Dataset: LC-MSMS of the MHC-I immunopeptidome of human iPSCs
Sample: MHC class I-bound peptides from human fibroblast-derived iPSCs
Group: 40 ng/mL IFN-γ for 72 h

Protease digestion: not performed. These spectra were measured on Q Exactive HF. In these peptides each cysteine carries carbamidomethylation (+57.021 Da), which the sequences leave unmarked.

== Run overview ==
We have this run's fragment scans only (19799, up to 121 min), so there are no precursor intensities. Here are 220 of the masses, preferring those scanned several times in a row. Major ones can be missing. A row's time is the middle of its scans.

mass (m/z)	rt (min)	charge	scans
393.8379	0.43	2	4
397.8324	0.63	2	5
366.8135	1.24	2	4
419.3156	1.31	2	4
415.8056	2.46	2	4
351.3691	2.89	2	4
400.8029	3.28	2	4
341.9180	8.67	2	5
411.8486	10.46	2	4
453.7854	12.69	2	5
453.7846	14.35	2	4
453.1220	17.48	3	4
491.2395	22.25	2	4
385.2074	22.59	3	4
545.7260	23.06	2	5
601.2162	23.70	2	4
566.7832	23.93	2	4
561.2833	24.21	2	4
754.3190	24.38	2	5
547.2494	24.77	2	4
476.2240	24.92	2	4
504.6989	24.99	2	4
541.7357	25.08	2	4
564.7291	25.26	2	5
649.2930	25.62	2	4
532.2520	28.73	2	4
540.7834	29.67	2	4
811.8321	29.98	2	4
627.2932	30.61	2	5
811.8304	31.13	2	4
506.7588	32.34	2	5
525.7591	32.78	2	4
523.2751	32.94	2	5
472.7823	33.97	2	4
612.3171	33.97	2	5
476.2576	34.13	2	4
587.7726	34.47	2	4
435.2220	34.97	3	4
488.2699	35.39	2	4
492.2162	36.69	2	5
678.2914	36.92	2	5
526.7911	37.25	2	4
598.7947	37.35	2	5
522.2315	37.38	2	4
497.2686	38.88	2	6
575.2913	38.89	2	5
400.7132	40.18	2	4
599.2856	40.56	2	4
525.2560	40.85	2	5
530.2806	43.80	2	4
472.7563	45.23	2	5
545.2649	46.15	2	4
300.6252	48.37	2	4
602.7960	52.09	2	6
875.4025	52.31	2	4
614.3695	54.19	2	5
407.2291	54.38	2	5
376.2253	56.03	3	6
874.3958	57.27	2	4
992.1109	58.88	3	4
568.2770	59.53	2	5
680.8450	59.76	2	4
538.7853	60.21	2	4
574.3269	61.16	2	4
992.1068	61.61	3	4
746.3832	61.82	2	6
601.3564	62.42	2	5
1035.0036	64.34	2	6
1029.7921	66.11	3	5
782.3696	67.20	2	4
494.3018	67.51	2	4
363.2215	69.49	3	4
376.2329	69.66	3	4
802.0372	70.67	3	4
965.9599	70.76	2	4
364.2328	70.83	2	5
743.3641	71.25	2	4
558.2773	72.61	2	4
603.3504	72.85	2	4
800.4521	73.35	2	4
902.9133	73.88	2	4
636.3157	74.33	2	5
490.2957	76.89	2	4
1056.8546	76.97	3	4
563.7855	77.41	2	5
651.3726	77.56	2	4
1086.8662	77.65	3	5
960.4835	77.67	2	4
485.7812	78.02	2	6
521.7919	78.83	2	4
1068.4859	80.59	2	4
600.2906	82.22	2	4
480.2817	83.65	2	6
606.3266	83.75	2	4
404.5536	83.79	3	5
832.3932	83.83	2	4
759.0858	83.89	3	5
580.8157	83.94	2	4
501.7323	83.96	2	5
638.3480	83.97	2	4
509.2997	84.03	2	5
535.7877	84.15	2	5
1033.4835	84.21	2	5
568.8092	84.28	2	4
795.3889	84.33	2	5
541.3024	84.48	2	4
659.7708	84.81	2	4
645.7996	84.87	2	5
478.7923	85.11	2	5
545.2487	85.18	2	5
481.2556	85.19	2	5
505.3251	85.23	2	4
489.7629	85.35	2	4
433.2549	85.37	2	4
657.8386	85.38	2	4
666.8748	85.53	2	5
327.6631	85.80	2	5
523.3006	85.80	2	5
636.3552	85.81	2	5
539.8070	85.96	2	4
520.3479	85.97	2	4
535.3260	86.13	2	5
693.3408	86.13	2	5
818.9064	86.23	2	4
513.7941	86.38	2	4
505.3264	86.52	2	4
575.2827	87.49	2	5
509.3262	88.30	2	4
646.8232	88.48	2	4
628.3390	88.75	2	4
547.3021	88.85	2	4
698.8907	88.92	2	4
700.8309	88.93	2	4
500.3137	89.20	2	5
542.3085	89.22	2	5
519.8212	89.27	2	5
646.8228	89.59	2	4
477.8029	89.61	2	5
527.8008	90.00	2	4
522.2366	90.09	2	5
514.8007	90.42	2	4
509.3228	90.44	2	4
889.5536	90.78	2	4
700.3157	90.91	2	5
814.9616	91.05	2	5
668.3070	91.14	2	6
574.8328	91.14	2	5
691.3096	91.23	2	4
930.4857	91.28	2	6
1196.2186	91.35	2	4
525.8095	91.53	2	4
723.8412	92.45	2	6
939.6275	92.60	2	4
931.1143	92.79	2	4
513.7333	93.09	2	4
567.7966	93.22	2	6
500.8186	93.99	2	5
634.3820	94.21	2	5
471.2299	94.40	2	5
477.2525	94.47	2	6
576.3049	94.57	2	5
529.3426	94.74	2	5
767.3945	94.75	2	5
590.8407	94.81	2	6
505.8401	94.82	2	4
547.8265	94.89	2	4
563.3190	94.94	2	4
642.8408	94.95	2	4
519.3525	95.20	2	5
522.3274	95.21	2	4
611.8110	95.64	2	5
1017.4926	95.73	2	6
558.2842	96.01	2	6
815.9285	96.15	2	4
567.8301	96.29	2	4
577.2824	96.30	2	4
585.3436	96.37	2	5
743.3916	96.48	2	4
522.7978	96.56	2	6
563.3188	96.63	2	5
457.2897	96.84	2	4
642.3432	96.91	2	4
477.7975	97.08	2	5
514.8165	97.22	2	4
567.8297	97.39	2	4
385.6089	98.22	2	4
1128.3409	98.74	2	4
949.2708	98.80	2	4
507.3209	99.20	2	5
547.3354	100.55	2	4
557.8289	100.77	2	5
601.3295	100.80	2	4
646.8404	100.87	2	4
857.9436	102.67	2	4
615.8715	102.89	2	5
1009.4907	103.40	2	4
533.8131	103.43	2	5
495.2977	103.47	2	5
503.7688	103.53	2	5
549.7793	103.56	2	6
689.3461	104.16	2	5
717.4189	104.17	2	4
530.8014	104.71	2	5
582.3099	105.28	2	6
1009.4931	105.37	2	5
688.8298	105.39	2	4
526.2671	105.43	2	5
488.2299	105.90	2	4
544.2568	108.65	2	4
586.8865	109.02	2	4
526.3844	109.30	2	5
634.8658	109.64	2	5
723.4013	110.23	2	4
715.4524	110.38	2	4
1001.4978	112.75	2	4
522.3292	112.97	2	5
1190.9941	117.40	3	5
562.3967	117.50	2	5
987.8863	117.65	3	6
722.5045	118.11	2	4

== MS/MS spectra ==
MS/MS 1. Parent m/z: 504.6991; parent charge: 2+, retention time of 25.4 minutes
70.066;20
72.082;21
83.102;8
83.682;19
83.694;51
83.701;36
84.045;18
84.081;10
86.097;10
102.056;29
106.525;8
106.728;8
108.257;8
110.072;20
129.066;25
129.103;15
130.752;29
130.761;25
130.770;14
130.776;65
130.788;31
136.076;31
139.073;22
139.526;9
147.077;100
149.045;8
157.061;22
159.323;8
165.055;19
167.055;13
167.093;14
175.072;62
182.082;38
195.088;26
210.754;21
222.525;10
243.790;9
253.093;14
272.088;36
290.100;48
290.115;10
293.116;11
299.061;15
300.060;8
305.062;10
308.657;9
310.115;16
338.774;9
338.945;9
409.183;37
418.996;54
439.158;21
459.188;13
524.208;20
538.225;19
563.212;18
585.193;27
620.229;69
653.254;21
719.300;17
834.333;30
Putative peptide: SSDVGHDEY (prob. 0.99)
Peak identities:
mz,ion
182.082,y1
563.212,y4
620.229,y5
719.300,y6
834.333,y7
175.072,b2
290.100,b3
293.116,y2-H2O
157.061,b2-H2O
272.088,b3-H2O
147.077,a2
310.115,int(GHD)
409.183,int(DVGH)
439.158,int(GHDE)
72.082,immonium V
84.045,immonium E-H2O
102.056,immonium E
110.072,immonium H
136.076,immonium Y

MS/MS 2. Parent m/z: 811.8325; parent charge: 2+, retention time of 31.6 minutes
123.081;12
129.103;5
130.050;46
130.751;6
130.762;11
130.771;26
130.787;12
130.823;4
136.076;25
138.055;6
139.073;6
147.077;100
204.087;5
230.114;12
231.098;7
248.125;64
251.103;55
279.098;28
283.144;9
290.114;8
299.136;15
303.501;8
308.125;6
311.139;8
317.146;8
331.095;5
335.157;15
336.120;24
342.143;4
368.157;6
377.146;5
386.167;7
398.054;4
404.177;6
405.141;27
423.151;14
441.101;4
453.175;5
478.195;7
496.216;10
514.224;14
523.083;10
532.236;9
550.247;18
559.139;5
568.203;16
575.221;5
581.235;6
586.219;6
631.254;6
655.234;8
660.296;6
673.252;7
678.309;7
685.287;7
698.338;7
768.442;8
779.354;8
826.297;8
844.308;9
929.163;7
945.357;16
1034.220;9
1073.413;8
Putative peptide: DYGSYSGNTQGGTSTQ (prob. 0.99)
Peak identities:
mz,ion
147.077,y1
248.125,y2
335.157,y3
550.247,y6
678.309,y7
779.354,y8
279.098,b2
336.120,b3
423.151,b4
586.219,b5
673.252,b6
844.308,b8
945.357,b9
1073.413,b10
130.050,y1-NH3
230.114,y2-H2O
231.098,y2-NH3
317.146,y3-H2O
532.236,y6-H2O
660.296,y7-H2O
405.141,b4-H2O
568.203,b5-H2O
655.234,b6-H2O
826.297,b8-H2O
251.103,a2
308.125,a3
136.076,immonium Y

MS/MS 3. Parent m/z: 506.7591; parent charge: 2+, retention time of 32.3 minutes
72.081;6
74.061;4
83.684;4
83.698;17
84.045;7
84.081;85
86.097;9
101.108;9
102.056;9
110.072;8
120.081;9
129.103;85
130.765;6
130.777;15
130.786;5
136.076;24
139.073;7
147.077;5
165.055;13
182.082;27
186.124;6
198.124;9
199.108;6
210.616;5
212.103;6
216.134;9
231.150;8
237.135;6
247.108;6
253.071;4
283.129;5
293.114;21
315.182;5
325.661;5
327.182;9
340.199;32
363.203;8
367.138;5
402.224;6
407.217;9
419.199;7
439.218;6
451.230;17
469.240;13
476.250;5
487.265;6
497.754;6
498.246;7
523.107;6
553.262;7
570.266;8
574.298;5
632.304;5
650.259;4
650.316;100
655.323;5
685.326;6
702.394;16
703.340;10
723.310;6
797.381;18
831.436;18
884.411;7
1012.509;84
Putative peptide: KSFPGGKEY (prob. 0.99)
Peak identities:
mz,ion
182.082,y1
439.218,y3
553.262,y5
650.316,y6
325.661,y6++
797.381,y7
884.411,y8
216.134,b2
363.203,b3
574.298,b6
702.394,b7
831.436,b8
293.114,y2-H2O
632.304,y6-H2O
198.124,b2-H2O
199.108,b2-NH3
407.217,b8-H2O++
101.108,a1
497.754,parent-H2O++
498.246,parent-NH3++
1012.509,parent
212.103,int(PGG)
340.199,int(PGGK)
469.240,int(PGGKE)
84.045,immonium E-H2O
84.081,immonium K-NH3
102.056,immonium E
120.081,immonium F
136.076,immonium Y

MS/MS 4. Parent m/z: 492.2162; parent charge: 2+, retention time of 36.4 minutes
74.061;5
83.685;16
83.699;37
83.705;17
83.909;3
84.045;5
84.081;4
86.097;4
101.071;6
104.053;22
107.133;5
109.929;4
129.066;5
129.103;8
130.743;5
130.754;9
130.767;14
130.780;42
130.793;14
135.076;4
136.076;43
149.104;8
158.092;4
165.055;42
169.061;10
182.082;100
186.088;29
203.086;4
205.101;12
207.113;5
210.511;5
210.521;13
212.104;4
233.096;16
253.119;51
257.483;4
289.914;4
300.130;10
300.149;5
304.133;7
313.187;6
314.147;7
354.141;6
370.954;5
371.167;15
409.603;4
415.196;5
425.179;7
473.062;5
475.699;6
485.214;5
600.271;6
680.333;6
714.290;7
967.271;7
Putative peptide: GQNAQTMAY (prob. 0.99)
Peak identities:
mz,ion
182.082,y1
253.119,y2
186.088,b2
300.130,b3
371.167,b4
600.271,b6
169.061,b2-NH3
354.141,b4-NH3
714.290,b7-NH3
158.092,a2
203.086,int(MA)
205.101,int(TM-CO)
233.096,int(TM)
304.133,int(TMA)
314.147,int(QNA)
415.196,int(NAQT)
74.061,immonium T
84.045,immonium Q-NH3
101.071,immonium Q
104.053,immonium M
136.076,immonium Y

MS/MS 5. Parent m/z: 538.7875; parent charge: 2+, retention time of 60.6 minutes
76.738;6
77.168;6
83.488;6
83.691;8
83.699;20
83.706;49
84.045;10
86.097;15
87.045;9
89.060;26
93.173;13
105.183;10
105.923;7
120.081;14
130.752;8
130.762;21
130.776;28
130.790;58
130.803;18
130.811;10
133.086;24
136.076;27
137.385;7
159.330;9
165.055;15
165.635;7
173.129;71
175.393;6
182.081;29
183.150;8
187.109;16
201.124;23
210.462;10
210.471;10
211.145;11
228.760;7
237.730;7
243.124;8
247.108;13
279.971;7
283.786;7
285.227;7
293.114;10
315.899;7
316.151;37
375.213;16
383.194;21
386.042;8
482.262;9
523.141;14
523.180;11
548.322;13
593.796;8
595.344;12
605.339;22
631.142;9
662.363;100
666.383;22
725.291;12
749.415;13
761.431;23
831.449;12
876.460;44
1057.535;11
Putative peptide: SLDVGGPLRY (prob. 0.90)
Peak identities:
mz,ion
182.081,y1
548.322,y4
605.339,y5
662.363,y6
761.431,y7
876.460,y8
201.124,b2
316.151,b3
173.129,a2
86.097,immonium L/I
136.076,immonium Y

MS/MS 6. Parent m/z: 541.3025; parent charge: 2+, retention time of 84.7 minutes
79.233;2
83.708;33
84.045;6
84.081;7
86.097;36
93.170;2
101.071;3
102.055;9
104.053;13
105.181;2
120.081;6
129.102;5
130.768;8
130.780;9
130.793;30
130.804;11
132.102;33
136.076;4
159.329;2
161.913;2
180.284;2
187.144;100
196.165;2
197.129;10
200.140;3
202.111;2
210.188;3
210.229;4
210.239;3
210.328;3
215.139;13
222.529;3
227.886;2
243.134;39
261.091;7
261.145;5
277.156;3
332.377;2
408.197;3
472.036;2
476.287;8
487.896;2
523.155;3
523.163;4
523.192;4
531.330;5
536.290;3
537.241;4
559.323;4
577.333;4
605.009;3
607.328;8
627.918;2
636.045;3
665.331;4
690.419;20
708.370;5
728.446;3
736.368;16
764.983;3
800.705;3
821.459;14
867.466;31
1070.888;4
Putative peptide: TLAKYLMEL (prob. 0.99)
Peak identities:
mz,ion
132.102,y1
261.145,y2
867.466,y7
215.139,b2
577.333,b5
690.419,b6
821.459,b7
243.134,y2-H2O
197.129,b2-H2O
559.323,b5-H2O
187.144,a2
200.140,int(AK)
261.091,int(ME)
277.156,int(YL)
408.197,int(YLM)
476.287,int(LAKY)
536.290,int(KYLM)
537.241,int(YLME)
84.045,immonium E-H2O
84.081,immonium K-NH3
86.097,immonium L/I
102.055,immonium E
104.053,immonium M
136.076,immonium Y

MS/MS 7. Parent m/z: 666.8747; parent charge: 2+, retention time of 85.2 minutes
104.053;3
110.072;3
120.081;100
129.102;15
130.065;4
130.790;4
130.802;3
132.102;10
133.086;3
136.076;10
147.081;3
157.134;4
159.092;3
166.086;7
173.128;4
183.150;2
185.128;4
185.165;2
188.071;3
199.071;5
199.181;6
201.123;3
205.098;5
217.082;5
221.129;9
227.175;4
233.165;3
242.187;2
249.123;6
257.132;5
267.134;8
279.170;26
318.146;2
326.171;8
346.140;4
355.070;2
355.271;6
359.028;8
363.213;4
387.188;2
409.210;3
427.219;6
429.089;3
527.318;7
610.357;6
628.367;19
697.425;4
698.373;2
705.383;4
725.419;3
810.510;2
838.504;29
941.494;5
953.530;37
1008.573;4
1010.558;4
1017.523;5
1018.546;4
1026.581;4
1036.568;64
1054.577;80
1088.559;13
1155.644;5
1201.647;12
Putative peptide: KLIGDTPIDTFL (prob. 0.99)
Peak identities:
mz,ion
132.102,y1
279.170,y2
705.383,y6
242.187,b2
355.271,b3
527.318,b5
628.367,b6
725.419,b7
363.213,b7++
838.504,b8
953.530,b9
1054.577,b10
1201.647,b11
610.357,b6-H2O
1036.568,b10-H2O
697.425,a7
810.510,a8
1026.581,a10
199.071,int(DT-H2O)
199.181,int(LI-CO)
217.082,int(DT)
221.129,int(TF-CO)
227.175,int(LI)
249.123,int(TF)
326.171,int(PID)
387.188,int(IGDT)
427.219,int(DTPI)
120.081,immonium F

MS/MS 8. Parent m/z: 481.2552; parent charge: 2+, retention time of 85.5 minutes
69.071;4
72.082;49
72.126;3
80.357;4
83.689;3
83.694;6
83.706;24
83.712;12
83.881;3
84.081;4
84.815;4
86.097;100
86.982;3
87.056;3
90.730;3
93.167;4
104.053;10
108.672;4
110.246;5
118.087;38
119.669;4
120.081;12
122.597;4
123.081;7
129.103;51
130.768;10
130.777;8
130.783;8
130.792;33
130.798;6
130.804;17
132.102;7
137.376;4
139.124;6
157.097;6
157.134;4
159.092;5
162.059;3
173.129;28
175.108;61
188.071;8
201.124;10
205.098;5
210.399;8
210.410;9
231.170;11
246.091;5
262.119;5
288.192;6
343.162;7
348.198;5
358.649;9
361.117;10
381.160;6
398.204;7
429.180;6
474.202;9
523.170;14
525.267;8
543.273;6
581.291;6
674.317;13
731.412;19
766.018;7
Putative peptide: SLLDNMIGV (prob. 0.98)
Peak identities:
mz,ion
118.087,y1
175.108,y2
288.192,y3
201.124,b2
543.273,b5
674.317,b6
157.097,y2-H2O
525.267,b5-H2O
173.129,a2
246.091,int(NM)
343.162,int(LDN)
361.117,int(DNM)
474.202,int(LDNM)
72.082,immonium V
86.097,immonium L/I
87.056,immonium N
104.053,immonium M

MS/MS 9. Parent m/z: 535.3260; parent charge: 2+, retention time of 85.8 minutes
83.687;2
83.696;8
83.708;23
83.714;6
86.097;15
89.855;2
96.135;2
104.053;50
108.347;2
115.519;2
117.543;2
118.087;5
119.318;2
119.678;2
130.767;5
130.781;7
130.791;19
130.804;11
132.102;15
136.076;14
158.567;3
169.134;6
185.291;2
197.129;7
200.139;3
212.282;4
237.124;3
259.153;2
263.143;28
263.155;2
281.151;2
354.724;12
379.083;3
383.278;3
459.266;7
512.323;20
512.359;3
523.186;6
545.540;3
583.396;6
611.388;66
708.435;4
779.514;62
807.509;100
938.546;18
Putative peptide: RLLEVPVML (prob. 0.99)
Peak identities:
mz,ion
132.102,y1
263.143,y2
459.266,y4
383.278,b3
512.323,b4
611.388,b5
708.435,b6
354.724,b6++
807.509,b7
938.546,b8
583.396,a5
779.514,a7
169.134,int(VP-CO)
197.129,int(VP)
86.097,immonium L/I
104.053,immonium M

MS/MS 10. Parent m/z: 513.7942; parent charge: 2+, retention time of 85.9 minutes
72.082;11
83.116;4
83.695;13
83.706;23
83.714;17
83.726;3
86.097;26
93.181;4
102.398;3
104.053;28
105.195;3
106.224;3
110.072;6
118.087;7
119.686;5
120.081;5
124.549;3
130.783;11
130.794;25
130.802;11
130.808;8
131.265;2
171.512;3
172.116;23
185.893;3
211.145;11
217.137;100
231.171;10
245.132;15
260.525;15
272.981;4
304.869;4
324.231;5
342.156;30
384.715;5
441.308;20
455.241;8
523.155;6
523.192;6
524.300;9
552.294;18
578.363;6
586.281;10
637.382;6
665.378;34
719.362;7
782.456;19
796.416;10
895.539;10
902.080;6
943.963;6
Putative peptide: MLFGHPLLV (prob. 0.99)
Peak identities:
mz,ion
118.087,y1
231.171,y2
441.308,y4
578.363,y5
782.456,y7
895.539,y8
245.132,b2
586.281,b5
796.416,b7
217.137,a2
211.145,int(PL)
324.231,int(PLL)
342.156,int(FGH)
455.241,int(LFGH)
72.082,immonium V
86.097,immonium L/I
104.053,immonium M
110.072,immonium H
120.081,immonium F

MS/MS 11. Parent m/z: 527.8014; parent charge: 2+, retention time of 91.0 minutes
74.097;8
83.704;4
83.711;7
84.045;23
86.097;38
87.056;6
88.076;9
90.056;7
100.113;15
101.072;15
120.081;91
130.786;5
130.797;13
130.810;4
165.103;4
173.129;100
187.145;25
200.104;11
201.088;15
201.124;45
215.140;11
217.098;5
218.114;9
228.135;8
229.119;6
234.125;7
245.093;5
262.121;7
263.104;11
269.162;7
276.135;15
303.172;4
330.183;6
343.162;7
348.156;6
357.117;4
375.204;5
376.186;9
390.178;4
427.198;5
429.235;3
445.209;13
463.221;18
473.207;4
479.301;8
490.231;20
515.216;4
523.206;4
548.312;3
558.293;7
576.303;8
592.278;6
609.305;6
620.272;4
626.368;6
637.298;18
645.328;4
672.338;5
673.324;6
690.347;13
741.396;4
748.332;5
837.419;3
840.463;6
Putative peptide: TLVDFPLHL (prob. 0.99)
Peak identities:
mz,ion
269.162,y2
479.301,y4
626.368,y5
741.396,y6
840.463,y7
215.140,b2
429.235,b4
576.303,b5
558.293,b5-H2O
187.145,a2
548.312,a5
86.097,immonium L/I
120.081,immonium F

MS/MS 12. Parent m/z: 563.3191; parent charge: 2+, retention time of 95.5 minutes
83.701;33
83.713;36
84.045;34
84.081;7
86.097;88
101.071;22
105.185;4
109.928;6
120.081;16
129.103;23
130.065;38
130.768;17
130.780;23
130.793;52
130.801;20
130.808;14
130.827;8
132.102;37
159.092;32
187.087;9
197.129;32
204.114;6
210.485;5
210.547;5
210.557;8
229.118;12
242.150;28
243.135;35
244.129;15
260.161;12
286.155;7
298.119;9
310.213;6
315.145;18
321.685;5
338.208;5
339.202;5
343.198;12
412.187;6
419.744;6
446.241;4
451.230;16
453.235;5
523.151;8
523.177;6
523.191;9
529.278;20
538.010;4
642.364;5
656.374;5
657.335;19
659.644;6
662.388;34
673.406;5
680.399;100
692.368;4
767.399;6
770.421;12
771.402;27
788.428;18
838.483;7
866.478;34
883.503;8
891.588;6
Putative peptide: (pyro)-QLIDKVWQL (prob. 0.99)
Peak identities:
mz,ion
132.102,y1
260.161,y2
446.241,y3
673.406,y5
788.428,y6
338.208,b3
453.235,b4
680.399,b6
866.478,b7
242.150,y2-H2O
243.135,y2-NH3
656.374,y5-NH3
770.421,y6-H2O
771.402,y6-NH3
883.503,y7-H2O
662.388,b6-H2O
84.045,a1
197.129,a2
310.213,a3
838.483,a7
229.118,int(ID)
244.129,int(DK)
286.155,int(VW)
315.145,int(WQ)
343.198,int(DKV)
529.278,int(DKVW)
84.081,immonium K-NH3
86.097,immonium L/I
101.071,immonium Q
159.092,immonium W

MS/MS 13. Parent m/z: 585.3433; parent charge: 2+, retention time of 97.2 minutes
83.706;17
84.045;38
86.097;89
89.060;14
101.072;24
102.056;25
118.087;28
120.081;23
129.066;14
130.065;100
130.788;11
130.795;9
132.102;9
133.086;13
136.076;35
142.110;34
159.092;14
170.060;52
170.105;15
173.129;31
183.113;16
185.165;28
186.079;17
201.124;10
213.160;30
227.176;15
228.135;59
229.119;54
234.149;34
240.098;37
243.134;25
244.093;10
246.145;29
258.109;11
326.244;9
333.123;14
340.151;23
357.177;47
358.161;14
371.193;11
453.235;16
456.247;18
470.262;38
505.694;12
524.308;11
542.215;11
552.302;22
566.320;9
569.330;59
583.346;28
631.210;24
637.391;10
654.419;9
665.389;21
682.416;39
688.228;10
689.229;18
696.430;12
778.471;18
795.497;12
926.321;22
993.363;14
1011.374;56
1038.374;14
Putative peptide: VLLNEILEQV (prob. 0.99)
Peak identities:
mz,ion
118.087,y1
246.145,y2
213.160,b2
326.244,b3
569.330,b5
682.416,b6
795.497,b7
228.135,y2-H2O
229.119,y2-NH3
357.177,y3-H2O
358.161,y3-NH3
470.262,y4-H2O
583.346,y5-H2O
552.302,b5-NH3
665.389,b6-NH3
778.471,b7-NH3
185.165,a2
654.419,a6
371.193,int(LEQ)
84.045,immonium E-H2O
86.097,immonium L/I
101.072,immonium Q
102.056,immonium E

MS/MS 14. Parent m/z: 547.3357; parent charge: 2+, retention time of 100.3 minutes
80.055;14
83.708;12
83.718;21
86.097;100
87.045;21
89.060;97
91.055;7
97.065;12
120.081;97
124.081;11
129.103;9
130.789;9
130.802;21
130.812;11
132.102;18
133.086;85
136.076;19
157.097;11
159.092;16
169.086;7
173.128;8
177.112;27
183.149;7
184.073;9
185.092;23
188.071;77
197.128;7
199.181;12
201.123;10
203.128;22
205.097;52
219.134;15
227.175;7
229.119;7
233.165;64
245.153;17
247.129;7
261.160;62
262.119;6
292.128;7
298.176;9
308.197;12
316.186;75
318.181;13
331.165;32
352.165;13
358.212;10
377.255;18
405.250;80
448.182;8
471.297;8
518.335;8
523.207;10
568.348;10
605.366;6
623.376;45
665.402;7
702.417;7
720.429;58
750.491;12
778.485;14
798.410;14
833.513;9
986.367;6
Putative peptide: FLLPPPLPSL (prob. 0.99)
Peak identities:
mz,ion
132.102,y1
219.134,y2
316.186,y3
623.376,y6
720.429,y7
833.513,y8
261.160,b2
471.297,b4
568.348,b5
665.402,b6
778.485,b7
201.123,y2-H2O
298.176,y3-H2O
605.366,y6-H2O
702.417,y7-H2O
233.165,a2
750.491,a7
157.097,int(PS-CO)
185.092,int(PS)
199.181,int(LL-CO)
227.175,int(LL)
308.197,int(LPP)
405.250,int(LPPP)
86.097,immonium L/I
120.081,immonium F

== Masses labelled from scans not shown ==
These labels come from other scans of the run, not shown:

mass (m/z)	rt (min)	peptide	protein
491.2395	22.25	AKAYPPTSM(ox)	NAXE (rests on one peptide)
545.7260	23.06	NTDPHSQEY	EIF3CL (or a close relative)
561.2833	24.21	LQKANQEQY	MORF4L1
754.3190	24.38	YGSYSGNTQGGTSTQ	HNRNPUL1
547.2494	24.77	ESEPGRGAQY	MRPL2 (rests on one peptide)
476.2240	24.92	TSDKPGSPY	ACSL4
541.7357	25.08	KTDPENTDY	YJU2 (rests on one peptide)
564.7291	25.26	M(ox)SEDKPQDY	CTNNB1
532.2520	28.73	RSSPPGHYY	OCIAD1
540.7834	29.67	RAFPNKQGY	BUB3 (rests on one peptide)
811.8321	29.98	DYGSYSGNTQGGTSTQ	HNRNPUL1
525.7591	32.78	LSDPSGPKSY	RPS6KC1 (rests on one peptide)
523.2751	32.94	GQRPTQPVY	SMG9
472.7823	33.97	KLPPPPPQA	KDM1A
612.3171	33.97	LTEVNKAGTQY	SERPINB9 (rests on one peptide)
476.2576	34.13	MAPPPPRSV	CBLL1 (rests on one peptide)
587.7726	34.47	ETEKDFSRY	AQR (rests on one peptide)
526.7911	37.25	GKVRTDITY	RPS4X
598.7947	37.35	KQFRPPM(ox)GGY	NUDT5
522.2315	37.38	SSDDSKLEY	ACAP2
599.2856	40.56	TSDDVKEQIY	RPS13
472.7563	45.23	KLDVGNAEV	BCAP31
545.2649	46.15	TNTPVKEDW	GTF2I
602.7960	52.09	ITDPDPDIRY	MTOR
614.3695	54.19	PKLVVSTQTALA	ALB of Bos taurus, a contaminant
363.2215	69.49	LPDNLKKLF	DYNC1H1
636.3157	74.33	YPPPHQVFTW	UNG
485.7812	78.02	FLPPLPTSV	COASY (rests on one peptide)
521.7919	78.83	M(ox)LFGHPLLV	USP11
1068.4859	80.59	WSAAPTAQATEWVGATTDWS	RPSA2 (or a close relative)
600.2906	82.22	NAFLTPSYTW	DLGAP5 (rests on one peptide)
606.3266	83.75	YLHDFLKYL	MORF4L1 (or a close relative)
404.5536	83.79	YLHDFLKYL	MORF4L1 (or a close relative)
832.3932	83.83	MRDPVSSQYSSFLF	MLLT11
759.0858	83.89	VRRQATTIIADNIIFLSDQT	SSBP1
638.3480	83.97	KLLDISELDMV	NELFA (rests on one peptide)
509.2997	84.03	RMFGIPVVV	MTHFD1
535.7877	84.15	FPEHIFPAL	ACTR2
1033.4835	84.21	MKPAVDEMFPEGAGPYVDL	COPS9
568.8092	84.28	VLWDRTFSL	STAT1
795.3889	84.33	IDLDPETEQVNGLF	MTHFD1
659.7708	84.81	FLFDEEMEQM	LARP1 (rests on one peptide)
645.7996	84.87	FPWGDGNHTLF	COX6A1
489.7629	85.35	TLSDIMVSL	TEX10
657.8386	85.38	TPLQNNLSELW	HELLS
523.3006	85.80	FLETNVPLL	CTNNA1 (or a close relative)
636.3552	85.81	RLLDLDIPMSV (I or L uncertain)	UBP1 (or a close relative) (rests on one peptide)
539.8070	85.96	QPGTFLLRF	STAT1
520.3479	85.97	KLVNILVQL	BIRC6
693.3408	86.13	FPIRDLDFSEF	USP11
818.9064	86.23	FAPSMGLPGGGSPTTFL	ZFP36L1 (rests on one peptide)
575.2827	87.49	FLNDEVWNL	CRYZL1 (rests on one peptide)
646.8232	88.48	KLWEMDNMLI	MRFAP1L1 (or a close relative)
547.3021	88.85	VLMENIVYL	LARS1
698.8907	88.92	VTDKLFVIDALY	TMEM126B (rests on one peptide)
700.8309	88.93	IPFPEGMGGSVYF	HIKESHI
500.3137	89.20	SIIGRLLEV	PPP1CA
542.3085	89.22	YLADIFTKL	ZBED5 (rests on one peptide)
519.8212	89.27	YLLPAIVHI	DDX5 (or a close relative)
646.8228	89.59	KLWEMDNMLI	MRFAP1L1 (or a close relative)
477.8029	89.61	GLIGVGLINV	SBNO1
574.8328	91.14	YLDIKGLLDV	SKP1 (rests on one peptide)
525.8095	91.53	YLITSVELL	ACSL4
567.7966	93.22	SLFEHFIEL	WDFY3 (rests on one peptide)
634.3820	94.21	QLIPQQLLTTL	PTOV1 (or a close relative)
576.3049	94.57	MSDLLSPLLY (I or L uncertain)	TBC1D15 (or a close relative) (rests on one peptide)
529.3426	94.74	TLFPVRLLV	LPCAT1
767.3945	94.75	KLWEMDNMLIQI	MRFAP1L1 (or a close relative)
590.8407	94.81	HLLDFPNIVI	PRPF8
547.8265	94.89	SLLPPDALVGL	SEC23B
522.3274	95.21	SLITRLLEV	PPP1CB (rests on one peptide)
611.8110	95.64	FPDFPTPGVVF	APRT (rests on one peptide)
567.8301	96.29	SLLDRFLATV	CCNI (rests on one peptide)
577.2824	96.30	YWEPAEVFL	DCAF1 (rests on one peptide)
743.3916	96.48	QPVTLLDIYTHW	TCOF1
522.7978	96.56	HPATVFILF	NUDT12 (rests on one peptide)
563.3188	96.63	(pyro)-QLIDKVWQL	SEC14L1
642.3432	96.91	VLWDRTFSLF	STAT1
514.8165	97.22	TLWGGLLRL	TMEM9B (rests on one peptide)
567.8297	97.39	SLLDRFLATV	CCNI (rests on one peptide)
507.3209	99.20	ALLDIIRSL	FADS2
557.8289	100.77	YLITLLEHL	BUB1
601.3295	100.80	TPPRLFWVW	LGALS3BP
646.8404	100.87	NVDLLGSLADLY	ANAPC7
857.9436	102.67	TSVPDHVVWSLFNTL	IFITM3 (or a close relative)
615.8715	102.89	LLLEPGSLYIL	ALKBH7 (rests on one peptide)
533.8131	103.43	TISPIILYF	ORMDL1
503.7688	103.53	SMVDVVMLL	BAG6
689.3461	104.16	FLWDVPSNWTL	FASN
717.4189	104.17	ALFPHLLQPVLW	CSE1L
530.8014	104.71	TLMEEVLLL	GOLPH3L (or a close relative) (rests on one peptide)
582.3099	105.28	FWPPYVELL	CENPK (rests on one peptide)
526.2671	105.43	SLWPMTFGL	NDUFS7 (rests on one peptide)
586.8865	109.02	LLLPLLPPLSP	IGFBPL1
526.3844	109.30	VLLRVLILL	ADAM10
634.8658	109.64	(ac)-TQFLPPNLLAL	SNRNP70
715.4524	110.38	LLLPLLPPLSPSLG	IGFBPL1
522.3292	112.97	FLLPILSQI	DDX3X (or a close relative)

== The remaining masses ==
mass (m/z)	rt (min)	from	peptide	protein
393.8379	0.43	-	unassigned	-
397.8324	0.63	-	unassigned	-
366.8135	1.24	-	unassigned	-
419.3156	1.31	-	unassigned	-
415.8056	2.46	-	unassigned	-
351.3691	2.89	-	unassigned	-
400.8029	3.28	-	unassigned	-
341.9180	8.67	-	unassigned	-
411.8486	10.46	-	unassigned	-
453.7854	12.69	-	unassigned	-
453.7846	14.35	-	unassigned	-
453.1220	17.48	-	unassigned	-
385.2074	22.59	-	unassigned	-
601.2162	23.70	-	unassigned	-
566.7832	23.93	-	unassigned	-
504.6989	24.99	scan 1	SSDVGHDEY	SPTBN1
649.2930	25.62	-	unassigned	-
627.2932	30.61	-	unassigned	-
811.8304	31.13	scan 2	DYGSYSGNTQGGTSTQ	HNRNPUL1
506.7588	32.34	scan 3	KSFPGGKEY	AP1M2 (or a close relative)
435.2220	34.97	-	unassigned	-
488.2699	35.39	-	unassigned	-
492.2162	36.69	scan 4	GQNAQTMAY	CSDE1
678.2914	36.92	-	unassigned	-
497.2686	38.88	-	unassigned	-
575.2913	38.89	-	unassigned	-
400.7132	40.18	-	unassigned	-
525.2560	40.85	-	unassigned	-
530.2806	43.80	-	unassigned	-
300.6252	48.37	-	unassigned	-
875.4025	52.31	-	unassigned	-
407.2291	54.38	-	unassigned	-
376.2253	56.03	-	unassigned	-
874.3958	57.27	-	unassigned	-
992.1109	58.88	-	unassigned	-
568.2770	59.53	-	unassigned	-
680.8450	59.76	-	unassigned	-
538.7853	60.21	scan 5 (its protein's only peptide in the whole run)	SLDVGGPLRY	PXMP2 (rests on one peptide)
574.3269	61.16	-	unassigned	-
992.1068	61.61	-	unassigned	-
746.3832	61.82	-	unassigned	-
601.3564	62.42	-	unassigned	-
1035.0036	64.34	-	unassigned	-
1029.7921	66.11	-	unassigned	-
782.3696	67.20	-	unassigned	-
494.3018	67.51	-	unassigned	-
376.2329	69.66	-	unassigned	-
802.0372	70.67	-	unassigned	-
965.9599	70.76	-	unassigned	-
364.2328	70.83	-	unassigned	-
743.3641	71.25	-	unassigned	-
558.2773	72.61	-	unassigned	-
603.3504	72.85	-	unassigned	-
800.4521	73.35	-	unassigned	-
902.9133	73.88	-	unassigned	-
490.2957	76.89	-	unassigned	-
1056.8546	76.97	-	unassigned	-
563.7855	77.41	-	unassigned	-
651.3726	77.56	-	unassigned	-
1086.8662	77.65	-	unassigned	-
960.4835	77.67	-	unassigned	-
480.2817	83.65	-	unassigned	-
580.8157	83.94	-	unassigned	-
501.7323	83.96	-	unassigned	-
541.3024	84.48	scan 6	TLAKYLMEL	CCNB1 (or a close relative)
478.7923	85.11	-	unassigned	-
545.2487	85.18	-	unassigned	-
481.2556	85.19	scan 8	SLLDNMIGV	MYO1B
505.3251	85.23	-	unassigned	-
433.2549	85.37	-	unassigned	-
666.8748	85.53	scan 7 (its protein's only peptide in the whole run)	KLIGDTPIDTFL	RXRB (or a close relative) (rests on one peptide)
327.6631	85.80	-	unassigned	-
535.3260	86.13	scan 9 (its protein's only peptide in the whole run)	RLLEVPVML	ISOC2 (rests on one peptide)
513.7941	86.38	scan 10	MLFGHPLLV	USP11
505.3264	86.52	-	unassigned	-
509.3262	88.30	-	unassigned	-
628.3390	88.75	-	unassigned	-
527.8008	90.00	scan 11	TLVDFPLHL	MADD
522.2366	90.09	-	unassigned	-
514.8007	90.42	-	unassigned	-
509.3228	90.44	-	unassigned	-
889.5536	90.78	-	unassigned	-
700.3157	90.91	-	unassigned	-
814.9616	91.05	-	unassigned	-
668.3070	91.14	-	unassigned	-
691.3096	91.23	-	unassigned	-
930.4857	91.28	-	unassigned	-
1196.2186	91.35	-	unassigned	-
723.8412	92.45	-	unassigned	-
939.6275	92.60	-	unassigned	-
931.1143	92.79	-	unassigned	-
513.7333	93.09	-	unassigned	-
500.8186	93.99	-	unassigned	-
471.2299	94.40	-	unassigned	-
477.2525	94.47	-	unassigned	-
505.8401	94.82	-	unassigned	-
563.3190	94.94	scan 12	(pyro)-QLIDKVWQL	SEC14L1
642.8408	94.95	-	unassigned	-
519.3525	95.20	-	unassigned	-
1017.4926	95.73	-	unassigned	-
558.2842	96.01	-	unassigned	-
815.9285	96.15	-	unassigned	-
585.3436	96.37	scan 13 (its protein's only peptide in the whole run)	VLLNEILEQV	NCAPG (rests on one peptide)
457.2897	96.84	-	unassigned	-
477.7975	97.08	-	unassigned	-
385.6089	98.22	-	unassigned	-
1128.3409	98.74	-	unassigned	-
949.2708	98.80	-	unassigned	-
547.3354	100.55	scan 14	FLLPPPLPSL	SERAC1
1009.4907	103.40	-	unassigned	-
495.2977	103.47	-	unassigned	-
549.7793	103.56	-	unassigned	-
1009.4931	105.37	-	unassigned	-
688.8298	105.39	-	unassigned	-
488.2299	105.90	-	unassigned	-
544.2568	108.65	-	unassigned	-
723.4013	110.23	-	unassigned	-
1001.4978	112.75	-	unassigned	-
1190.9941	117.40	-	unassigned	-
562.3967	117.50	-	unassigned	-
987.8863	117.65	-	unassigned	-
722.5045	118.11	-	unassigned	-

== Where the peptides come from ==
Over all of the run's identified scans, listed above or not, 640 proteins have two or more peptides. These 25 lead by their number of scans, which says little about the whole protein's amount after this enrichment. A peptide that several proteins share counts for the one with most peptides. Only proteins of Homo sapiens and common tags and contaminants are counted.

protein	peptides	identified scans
Immunoglobulin G-binding protein A (spa, P38507, Staphylococcus aureus), a common contaminant	21	32
Splicing factor 1 (SF1, Q15637)	3	31
Heterogeneous nuclear ribonucleoprotein U-like protein 1 (HNRNPUL1, Q9BUJ2)	7	28
Ubiquitin carboxyl-terminal hydrolase 11 (USP11, P51784)	7	24
Signal transducer and activator of transcription 1-alpha/beta (STAT1, P42224)	7	22
Midasin (MDN1, Q9NU22)	14	21
Pre-mRNA-processing-splicing factor 8 (PRPF8, Q6P2Q9)	11	19
MORF4 family-associated protein 1-like 1 (MRFAP1L1, Q96HT8) (or a close relative)	5	19
Ubiquitin carboxyl-terminal hydrolase 9X (USP9X, Q93008)	8	18
Heterogeneous nuclear ribonucleoprotein U (HNRNPU, Q00839)	6	17
Short transient receptor potential channel 4-associated protein (TRPC4AP, Q8TEL6)	5	17
C-1-tetrahydrofolate synthase, cytoplasmic (MTHFD1, P11586)	7	16
Clathrin heavy chain 1 (CLTC, Q00610)	10	15
Acyl-CoA 6-desaturase (FADS2, O95864)	6	15
Probable ATP-dependent RNA helicase DDX5 (DDX5, P17844)	4	15
Insulin-like growth factor-binding protein-like 1 (IGFBPL1, Q8WX77)	3	15
Mortality factor 4-like protein 1 (MORF4L1, Q9UBU8)	2	15
COP9 signalosome complex subunit 9 (COPS9, Q8WXC6)	4	14
Cytoplasmic dynein 1 heavy chain 1 (DYNC1H1, Q14204)	9	13
Actin, cytoplasmic 2 (ACTG1, P63261) (or a close relative)	8	13
Eukaryotic translation initiation factor 3 subunit C-like protein (EIF3CL, B5ME19) (or a close relative)	8	13
Keratin, type II cytoskeletal 8 (KRT8, P05787)	8	13
Interferon-induced transmembrane protein 3 (IFITM3, Q01628) (or a close relative)	7	13
Large ribosomal subunit protein eL19 (RPL19, P84098)	4	13
Fatty acid synthase (FASN, P49327)	10	12